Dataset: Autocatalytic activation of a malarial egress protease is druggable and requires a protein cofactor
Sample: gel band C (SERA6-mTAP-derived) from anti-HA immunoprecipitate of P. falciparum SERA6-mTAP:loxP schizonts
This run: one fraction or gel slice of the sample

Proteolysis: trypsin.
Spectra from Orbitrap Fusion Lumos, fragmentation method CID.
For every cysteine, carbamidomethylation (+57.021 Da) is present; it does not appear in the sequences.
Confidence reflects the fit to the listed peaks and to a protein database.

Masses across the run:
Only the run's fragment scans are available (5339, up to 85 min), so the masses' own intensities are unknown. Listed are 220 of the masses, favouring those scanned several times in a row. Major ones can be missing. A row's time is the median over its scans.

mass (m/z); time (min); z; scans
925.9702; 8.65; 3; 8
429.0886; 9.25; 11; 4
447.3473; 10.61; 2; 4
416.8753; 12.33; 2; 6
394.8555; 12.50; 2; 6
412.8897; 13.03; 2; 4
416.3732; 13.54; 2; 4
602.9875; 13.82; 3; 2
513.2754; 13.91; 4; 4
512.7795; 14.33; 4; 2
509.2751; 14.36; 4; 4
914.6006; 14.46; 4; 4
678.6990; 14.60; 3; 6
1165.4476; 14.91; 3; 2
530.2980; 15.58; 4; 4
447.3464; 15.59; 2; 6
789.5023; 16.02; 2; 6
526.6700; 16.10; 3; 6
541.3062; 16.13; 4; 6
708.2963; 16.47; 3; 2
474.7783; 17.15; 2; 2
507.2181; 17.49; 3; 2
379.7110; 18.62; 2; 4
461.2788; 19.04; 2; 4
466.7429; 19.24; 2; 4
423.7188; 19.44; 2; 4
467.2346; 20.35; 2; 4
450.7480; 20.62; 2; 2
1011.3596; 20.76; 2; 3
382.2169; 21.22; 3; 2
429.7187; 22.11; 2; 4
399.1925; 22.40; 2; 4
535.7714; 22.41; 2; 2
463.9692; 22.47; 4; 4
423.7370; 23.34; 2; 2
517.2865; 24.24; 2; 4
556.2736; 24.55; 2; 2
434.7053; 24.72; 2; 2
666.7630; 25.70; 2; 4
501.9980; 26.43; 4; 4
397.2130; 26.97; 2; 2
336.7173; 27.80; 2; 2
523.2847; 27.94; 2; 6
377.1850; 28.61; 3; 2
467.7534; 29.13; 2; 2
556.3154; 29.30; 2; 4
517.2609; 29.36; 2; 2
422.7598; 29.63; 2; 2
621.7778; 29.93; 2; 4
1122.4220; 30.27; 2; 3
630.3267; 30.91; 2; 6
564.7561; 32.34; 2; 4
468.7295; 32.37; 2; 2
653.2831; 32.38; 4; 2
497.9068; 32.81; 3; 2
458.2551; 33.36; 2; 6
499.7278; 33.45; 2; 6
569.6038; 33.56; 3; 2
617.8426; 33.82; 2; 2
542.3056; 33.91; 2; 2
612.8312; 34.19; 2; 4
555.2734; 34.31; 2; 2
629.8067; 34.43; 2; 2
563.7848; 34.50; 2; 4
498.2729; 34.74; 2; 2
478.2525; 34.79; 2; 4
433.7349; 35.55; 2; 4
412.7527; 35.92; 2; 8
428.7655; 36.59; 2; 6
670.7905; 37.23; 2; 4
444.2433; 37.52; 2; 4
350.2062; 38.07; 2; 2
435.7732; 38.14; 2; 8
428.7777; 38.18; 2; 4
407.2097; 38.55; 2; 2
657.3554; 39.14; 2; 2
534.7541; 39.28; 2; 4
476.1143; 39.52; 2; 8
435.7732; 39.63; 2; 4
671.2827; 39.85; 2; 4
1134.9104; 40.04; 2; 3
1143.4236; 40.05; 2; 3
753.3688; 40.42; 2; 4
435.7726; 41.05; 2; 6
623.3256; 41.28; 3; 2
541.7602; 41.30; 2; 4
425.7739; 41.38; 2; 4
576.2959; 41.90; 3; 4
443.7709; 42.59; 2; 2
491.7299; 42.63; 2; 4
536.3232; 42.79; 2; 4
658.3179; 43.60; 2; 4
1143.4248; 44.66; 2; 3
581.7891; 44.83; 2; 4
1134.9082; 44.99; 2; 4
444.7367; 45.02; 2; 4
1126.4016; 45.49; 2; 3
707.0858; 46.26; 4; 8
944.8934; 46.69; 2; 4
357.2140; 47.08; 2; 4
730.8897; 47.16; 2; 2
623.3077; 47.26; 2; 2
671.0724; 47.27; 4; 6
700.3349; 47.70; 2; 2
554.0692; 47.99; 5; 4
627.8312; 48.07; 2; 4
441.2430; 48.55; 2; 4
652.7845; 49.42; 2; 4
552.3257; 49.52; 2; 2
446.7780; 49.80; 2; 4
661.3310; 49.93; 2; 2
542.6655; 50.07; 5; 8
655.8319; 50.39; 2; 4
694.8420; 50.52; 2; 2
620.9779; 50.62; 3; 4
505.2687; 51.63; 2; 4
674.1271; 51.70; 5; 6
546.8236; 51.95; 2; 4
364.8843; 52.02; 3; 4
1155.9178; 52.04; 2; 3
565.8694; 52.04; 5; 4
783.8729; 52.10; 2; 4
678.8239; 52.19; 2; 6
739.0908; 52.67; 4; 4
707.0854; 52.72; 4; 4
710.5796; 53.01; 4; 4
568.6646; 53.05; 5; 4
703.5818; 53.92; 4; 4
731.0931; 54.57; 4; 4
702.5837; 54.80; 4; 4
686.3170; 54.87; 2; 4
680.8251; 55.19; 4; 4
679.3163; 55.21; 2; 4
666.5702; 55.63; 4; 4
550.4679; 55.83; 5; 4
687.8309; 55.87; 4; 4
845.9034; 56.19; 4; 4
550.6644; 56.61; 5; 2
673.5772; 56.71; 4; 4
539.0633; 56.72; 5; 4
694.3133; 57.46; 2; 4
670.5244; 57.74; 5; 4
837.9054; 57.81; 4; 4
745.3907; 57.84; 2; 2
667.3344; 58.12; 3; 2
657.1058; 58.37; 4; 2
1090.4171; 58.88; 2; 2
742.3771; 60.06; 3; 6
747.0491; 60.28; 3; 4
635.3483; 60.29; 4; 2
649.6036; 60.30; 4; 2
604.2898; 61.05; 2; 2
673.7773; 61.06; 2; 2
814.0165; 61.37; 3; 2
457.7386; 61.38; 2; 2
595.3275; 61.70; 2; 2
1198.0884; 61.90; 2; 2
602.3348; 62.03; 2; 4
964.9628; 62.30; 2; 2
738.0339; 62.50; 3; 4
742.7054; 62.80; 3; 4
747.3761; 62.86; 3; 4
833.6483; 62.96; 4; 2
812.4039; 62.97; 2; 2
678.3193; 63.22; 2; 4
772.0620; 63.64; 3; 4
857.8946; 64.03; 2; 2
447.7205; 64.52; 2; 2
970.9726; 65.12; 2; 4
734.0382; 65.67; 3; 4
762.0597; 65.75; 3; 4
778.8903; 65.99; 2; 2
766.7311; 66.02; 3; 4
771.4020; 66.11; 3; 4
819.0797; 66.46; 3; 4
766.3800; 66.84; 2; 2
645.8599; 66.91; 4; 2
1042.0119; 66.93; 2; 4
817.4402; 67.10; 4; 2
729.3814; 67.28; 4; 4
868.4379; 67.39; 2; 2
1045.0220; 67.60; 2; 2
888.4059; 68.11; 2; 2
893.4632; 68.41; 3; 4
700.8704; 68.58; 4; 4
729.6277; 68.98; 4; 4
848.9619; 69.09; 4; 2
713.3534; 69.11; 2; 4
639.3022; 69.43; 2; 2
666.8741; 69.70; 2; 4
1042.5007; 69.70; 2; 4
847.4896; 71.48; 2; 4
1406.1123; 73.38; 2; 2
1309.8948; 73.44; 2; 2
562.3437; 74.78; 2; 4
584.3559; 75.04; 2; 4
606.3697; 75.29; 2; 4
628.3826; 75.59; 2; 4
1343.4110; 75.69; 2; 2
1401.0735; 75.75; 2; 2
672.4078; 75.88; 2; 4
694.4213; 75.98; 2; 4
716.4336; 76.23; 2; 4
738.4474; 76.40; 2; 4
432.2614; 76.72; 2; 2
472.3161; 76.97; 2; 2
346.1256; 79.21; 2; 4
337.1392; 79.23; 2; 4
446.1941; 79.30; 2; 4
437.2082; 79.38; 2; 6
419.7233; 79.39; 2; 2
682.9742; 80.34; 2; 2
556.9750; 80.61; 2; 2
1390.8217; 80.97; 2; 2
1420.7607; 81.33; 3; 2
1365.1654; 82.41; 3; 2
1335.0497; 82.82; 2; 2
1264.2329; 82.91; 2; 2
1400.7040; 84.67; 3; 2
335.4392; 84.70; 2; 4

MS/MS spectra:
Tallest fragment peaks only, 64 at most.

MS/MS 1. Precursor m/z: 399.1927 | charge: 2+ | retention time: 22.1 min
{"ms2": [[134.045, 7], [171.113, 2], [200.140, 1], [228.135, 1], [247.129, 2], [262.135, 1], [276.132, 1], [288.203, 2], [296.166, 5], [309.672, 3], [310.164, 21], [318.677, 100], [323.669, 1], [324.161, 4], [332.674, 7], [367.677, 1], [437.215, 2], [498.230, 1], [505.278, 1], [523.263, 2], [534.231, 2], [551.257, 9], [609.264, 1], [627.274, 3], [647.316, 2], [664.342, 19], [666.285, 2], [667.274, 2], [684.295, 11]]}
Annotation:
m/z 134.045: y1
m/z 171.113: b2
m/z 247.129: y2
m/z 276.132: b5^2+
m/z 323.669: b6-H2O^2+
m/z 324.161: b6-NH3^2+
m/z 332.674: b6^2+
m/z 437.215: b4
m/z 498.230: y4
m/z 523.263: a5
m/z 534.231: b5-NH3
m/z 551.257: b5
m/z 609.264: y5-H2O
m/z 627.274: y5
m/z 647.316: b6-NH3
m/z 664.342: b6
m/z 666.285: y6-H2O
m/z 667.274: y6-NH3
m/z 684.295: y6
Match: LGEHNID
Conf.: 99%

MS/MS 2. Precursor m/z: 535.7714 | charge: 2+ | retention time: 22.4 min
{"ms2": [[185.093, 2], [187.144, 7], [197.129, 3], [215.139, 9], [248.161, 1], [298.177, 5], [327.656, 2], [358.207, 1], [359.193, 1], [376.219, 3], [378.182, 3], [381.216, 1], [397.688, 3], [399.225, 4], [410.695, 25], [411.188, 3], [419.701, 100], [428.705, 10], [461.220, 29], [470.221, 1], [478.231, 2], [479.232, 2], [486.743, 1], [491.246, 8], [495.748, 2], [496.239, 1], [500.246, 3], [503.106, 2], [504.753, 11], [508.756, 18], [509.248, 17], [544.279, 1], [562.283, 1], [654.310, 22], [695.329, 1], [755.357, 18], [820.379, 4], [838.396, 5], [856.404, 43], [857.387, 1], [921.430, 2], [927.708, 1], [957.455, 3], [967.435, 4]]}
Annotation:
m/z 187.144: a2
m/z 197.129: b2-H2O
m/z 215.139: b2
m/z 248.161: y2
m/z 298.177: b3-H2O
m/z 327.656: y5^2+
m/z 358.207: y3-H2O
m/z 359.193: y3-NH3
m/z 376.219: y3
m/z 378.182: y6^2+
m/z 399.225: b4-H2O
m/z 419.701: y7-H2O^2+
m/z 428.705: y7^2+
m/z 470.221: y8-H2O^2+
m/z 479.232: y8^2+
m/z 491.246: y4
m/z 562.283: b5-H2O
m/z 654.310: y5
m/z 695.329: b6
m/z 755.357: y6
m/z 838.396: y7-H2O
m/z 856.404: y7
m/z 957.455: y8
Match: LTTTYDQTK
Conf.: 99%

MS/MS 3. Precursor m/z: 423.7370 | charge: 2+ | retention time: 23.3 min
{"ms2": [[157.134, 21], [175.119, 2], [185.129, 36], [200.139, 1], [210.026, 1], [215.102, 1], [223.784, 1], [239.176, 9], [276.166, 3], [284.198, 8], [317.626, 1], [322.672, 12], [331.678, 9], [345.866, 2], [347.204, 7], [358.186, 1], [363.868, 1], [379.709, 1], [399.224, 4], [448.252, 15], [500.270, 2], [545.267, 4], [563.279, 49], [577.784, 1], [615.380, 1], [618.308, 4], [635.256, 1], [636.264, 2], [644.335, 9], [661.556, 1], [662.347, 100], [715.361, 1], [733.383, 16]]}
Annotation:
m/z 157.134: a2
m/z 175.119: y1
m/z 185.129: b2
m/z 215.102: internal VD
m/z 276.166: y2
m/z 284.198: b3
m/z 322.672: y6-H2O^2+
m/z 331.678: y6^2+
m/z 347.204: y3
m/z 399.224: b4
m/z 448.252: y4
m/z 500.270: b5
m/z 545.267: y5-H2O
m/z 563.279: y5
m/z 644.335: y6-H2O
m/z 662.347: y6
m/z 733.383: y7
Match: IAVDTATR
Conf.: 99%

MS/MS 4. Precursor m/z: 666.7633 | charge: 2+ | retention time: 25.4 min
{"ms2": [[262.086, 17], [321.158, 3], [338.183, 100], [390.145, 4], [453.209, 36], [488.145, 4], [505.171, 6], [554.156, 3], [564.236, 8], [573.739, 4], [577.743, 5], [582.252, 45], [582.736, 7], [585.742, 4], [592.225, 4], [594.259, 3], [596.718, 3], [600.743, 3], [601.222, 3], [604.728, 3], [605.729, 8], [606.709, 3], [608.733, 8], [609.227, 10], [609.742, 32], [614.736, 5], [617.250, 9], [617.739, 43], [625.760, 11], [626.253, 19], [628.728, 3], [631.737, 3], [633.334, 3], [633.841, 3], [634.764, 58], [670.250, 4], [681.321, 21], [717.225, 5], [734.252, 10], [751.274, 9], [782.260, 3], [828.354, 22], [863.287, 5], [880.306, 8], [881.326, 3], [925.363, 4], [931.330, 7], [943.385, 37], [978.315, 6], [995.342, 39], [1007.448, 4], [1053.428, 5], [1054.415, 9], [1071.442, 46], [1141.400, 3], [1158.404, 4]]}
Annotation:
m/z 262.086: b2
m/z 321.158: y2-NH3
m/z 338.183: y2
m/z 390.145: b3
m/z 453.209: y3
m/z 488.145: b4-NH3
m/z 505.171: b4
m/z 564.236: y4-H2O
m/z 577.743: y9-CH4SO^2+
m/z 582.252: y4
m/z 600.743: y9-H2O^2+
m/z 609.742: y9^2+
m/z 634.764: precursor-CH4SO^2+
m/z 681.321: y5
m/z 734.252: b6-NH3
m/z 751.274: b6
m/z 828.354: y6
m/z 863.287: b7-NH3
m/z 943.385: y7
m/z 978.315: b8-NH3
m/z 995.342: b8
m/z 1007.448: y8-CH4SO
m/z 1053.428: y8-H2O
m/z 1054.415: y8-NH3
m/z 1071.442: y8
m/z 1158.404: b9
Match: NM[+15.9949]QDM[+15.9949]VEDYR
Conf.: 99%

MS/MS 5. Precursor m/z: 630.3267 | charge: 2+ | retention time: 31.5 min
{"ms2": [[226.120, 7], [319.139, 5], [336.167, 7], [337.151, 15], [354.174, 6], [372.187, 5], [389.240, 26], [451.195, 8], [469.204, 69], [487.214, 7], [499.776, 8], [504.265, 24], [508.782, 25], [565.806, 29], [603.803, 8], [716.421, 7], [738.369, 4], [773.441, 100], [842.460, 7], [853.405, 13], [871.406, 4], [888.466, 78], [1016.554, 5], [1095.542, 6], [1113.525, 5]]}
Annotation:
m/z 354.174: b3-H2O
m/z 372.187: b3
m/z 389.240: y3
m/z 469.204: b4-H2O
m/z 487.214: b4
m/z 499.776: y9-H2O^2+
m/z 504.265: y4
m/z 508.782: y9^2+
m/z 565.806: y10^2+
m/z 716.421: y6
m/z 738.369: b7-H2O
m/z 773.441: y7
m/z 853.405: b8-H2O
m/z 871.406: b8
m/z 888.466: y8
m/z 1016.554: y9
m/z 1095.542: b10-H2O
m/z 1113.525: b10
Match: ENKN[+0.9840]GVIDLEK
Conf.: 99%

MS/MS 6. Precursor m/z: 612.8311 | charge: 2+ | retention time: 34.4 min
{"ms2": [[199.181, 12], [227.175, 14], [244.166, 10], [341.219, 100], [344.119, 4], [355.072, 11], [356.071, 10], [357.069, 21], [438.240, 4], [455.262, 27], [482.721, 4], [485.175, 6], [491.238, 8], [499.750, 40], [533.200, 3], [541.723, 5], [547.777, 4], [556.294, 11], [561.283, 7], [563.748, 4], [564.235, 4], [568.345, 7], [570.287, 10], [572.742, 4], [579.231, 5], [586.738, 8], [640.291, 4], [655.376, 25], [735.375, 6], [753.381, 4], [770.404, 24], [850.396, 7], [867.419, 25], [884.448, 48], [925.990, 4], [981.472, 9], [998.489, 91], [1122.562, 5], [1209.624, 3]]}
Annotation:
m/z 199.181: a2
m/z 227.175: b2
m/z 244.166: y2
m/z 341.219: b3
m/z 344.119: internal NND
m/z 455.262: b4
m/z 491.238: y9-NH3^2+
m/z 499.750: y9^2+
m/z 547.777: y10-NH3^2+
m/z 556.294: y10^2+
m/z 568.345: y5
m/z 570.287: b5
m/z 640.291: b6-NH3
m/z 655.376: y6
m/z 753.381: b7-NH3
m/z 770.404: b7
m/z 867.419: b8-NH3
m/z 884.448: b8
m/z 981.472: y9-NH3
m/z 998.489: y9
Match: LINNDSINPPK
Conf.: 99%

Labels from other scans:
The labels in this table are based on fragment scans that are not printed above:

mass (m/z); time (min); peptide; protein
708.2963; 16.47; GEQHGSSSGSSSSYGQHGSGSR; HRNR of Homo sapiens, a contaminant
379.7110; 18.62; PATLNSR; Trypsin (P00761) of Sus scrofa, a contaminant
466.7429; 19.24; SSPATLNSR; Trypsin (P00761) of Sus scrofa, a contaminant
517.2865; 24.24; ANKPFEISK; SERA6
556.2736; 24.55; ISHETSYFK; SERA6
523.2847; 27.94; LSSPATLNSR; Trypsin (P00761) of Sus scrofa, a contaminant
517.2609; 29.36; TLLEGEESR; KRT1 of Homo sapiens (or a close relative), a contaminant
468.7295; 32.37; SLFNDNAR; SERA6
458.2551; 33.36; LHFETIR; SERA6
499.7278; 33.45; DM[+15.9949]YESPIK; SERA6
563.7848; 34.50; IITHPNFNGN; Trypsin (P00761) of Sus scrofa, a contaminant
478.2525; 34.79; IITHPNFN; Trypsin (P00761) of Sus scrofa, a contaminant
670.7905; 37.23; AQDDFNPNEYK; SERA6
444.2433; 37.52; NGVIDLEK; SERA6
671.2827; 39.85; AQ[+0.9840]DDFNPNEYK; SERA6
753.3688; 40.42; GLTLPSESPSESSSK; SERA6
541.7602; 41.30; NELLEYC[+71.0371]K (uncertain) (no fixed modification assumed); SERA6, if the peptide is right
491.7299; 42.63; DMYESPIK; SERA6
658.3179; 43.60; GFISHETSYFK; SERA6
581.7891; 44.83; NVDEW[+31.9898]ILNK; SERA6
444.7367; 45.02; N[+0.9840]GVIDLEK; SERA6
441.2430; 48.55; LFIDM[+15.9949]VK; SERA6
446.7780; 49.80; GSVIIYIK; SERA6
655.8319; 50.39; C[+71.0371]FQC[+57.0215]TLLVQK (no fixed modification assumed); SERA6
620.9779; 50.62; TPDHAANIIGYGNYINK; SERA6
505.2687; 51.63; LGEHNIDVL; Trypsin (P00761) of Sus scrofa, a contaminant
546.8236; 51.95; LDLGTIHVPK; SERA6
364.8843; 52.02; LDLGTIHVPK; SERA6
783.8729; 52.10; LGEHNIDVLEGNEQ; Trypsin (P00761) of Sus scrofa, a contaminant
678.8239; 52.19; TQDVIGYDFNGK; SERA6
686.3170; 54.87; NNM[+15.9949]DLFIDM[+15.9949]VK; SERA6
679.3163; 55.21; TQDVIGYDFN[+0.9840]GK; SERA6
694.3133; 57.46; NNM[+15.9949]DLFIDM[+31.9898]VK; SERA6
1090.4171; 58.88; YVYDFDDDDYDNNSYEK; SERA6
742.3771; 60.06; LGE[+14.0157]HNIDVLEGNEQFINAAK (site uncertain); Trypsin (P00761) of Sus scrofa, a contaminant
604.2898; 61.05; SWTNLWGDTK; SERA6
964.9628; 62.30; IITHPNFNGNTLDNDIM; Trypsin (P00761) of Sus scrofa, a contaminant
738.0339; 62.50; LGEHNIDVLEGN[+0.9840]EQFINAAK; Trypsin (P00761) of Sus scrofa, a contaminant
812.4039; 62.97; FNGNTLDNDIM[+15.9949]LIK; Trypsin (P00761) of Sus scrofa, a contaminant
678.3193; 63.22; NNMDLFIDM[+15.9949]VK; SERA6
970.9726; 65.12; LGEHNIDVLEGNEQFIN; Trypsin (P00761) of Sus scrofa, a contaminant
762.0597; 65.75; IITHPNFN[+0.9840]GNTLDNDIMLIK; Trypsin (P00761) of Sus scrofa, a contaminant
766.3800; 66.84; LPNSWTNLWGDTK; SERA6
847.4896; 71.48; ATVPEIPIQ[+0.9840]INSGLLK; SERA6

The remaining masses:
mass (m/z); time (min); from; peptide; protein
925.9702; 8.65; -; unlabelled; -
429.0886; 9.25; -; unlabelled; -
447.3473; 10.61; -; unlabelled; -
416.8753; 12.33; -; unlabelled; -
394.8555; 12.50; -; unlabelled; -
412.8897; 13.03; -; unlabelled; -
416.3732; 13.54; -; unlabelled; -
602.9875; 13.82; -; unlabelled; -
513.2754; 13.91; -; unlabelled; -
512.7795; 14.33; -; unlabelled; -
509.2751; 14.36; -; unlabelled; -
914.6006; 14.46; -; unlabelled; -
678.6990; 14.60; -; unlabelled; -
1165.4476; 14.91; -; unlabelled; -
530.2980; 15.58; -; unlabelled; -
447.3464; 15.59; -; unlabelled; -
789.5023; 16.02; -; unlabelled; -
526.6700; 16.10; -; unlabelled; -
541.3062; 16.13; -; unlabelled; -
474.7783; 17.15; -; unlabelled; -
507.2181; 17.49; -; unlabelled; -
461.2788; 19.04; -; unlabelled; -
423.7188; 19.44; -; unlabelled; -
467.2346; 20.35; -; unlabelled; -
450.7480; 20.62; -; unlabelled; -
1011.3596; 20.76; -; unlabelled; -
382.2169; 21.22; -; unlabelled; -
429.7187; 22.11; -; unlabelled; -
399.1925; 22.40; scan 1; LGEHNID; Trypsin (P00761) of Sus scrofa, a contaminant
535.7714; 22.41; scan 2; LTTTYDQTK; Ring-exported protein 1 (Q8I2G1)
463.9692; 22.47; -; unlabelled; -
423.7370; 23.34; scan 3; IAVDTATR; Rhoptry neck protein 5 (C0H4V4)
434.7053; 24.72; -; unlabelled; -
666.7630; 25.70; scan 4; NM[+15.9949]QDM[+15.9949]VEDYR; KRT1 of Homo sapiens (or a close relative), a contaminant
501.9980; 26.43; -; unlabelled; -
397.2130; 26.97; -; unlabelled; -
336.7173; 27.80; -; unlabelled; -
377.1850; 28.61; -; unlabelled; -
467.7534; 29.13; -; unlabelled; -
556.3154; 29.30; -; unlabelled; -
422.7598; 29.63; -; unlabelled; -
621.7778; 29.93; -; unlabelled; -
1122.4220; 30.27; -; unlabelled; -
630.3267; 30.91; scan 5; ENKN[+0.9840]GVIDLEK; SERA6
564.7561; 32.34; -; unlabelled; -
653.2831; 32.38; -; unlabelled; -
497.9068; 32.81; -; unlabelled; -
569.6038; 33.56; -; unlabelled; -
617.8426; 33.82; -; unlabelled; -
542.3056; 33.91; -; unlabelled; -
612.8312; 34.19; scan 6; LINNDSINPPK; Eukaryotic translation initiation factor 3 subunit C (Q8I5Y3)
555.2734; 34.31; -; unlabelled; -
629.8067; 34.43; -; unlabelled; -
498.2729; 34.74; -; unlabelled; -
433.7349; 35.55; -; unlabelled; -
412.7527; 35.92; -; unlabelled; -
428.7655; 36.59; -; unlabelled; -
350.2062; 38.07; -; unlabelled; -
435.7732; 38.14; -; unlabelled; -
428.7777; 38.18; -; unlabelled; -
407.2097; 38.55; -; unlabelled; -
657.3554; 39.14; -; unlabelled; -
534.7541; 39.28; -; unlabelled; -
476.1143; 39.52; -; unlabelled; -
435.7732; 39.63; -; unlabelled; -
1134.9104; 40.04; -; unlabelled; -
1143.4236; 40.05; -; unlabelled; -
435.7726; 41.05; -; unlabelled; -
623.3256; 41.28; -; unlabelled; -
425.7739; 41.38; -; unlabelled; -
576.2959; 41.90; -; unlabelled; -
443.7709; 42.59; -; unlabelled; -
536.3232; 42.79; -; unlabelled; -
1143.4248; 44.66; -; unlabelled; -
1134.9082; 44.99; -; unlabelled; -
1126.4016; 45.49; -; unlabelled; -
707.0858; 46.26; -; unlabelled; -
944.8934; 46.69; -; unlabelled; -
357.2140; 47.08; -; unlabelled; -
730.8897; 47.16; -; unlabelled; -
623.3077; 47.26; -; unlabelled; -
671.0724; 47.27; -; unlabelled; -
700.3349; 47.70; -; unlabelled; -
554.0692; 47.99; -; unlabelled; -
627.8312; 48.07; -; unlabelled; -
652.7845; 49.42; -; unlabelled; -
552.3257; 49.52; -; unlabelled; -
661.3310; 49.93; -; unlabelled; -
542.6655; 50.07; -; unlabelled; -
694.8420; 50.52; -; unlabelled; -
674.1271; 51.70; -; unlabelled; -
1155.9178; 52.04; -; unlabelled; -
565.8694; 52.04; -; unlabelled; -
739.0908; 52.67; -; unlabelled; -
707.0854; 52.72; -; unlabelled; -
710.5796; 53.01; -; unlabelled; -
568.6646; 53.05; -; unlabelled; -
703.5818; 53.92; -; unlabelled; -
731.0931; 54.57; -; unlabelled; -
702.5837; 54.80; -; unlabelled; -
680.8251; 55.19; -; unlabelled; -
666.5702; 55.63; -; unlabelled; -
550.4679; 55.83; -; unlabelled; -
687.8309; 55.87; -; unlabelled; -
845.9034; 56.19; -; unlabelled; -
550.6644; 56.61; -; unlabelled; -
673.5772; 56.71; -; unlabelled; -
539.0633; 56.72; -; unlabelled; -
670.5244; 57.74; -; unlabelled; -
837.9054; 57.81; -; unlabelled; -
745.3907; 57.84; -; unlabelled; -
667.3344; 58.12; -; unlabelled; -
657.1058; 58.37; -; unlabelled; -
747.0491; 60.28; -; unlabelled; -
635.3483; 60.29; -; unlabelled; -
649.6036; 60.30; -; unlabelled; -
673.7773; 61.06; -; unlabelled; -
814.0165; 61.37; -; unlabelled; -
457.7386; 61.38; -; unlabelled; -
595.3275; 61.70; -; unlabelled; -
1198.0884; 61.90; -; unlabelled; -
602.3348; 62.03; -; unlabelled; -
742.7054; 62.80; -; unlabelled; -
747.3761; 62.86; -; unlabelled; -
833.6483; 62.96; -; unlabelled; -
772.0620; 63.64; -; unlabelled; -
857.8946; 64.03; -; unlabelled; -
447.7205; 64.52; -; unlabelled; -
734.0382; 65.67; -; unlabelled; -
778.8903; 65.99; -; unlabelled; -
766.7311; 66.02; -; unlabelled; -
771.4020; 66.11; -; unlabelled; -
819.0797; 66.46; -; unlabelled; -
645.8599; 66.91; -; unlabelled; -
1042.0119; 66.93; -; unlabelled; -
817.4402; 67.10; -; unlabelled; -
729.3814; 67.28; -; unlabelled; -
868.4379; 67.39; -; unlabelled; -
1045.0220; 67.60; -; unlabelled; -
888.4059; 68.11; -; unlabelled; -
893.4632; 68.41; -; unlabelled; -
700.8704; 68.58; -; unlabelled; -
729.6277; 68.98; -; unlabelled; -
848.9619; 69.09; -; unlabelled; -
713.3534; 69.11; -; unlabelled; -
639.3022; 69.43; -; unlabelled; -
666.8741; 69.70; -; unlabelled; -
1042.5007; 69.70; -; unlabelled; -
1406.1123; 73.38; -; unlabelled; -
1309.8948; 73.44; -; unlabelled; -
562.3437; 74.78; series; likely a PEG-type polymer or detergent, one of a series 44.026 Da apart in neutral mass; -
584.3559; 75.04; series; likely a PEG-type polymer or detergent, one of a series 44.026 Da apart in neutral mass; -
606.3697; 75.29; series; likely a PEG-type polymer or detergent, one of a series 44.026 Da apart in neutral mass; -
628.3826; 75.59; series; likely a PEG-type polymer or detergent, one of a series 44.026 Da apart in neutral mass; -
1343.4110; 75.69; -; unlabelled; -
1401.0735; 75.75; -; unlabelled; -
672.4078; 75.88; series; likely a PEG-type polymer or detergent, one of a series 44.026 Da apart in neutral mass; -
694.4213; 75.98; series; likely a PEG-type polymer or detergent, one of a series 44.026 Da apart in neutral mass; -
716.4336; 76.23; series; likely a PEG-type polymer or detergent, one of a series 44.026 Da apart in neutral mass; -
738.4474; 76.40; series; likely a PEG-type polymer or detergent, one of a series 44.026 Da apart in neutral mass; -
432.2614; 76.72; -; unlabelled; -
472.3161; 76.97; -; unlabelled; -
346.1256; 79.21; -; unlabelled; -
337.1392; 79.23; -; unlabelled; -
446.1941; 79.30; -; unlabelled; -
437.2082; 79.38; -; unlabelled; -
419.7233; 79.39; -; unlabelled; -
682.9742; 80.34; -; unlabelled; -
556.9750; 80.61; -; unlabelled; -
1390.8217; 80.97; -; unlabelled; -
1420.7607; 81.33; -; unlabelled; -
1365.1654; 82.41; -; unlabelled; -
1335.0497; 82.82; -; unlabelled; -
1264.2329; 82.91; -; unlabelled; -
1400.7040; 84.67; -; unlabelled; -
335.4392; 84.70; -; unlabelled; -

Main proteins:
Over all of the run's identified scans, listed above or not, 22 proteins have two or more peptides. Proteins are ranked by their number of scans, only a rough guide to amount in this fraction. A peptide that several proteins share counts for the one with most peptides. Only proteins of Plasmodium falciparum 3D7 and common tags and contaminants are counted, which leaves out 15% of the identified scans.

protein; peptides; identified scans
Serine-repeat antigen protein 6 (SERA6, Q9TY96); 133; 371
Trypsin (P00761, Sus scrofa), a common contaminant; 50; 202
Keratin, type II cytoskeletal 1 (KRT1, P04264, Homo sapiens), a common contaminant; 32; 68
Keratin, type I cytoskeletal 9 (KRT9, P35527, Homo sapiens), a common contaminant; 21; 44
Eukaryotic translation initiation factor 3 subunit C (PF3D7_1206200, Q8I5Y3); 20; 42
Keratin, type I cytoskeletal 10 (KRT10, P13645, Homo sapiens), a common contaminant; 13; 26
Keratin, type II cytoskeletal 6A (KRT6A, P02538, Homo sapiens), a common contaminant; 11; 20
Ring-exported protein 1 (PF3D7_0935900, Q8I2G1); 11; 18
Antigen 332, DBL-like protein (PF3D7_1149000, Q8IHN4); 10; 17
RNA-binding protein, putative (PF3D7_1110400, Q8IIQ7); 8; 15
Rhoptry neck protein 5 (PF3D7_0817700, C0H4V4); 9; 14
Keratin, type II cytoskeletal 2 epidermal (KRT2, P35908, Homo sapiens), a common contaminant; 8; 14
Keratin, type I cytoskeletal 14 (KRT14, P02533, Homo sapiens), a common contaminant; 6; 14
PRE-binding protein (PF3D7_1011800, Q8IJS7); 8; 12
Exported lipase 1 (PF3D7_1001400, Q8IK22); 6; 11
Keratin, type II cytoskeletal 5 (KRT5, P13647, Homo sapiens), a common contaminant; 5; 10
Karyopherin beta (PF3D7_0524000, Q8I3M5); 5; 9
Ring-infected erythrocyte surface antigen (PF3D7_1149200, Q8IHN1); 4; 7
Hornerin (HRNR, Q86YZ3, Homo sapiens), a common contaminant; 3; 6
Albumin (ALB, P02769, Bos taurus), a common contaminant; 2; 4
Exoribonuclease, putative (PF3D7_1337300, A0A5K1K8K9); 2; 4
Polyubiquitin (PF3D7_1211800, Q7KQK2); 2; 3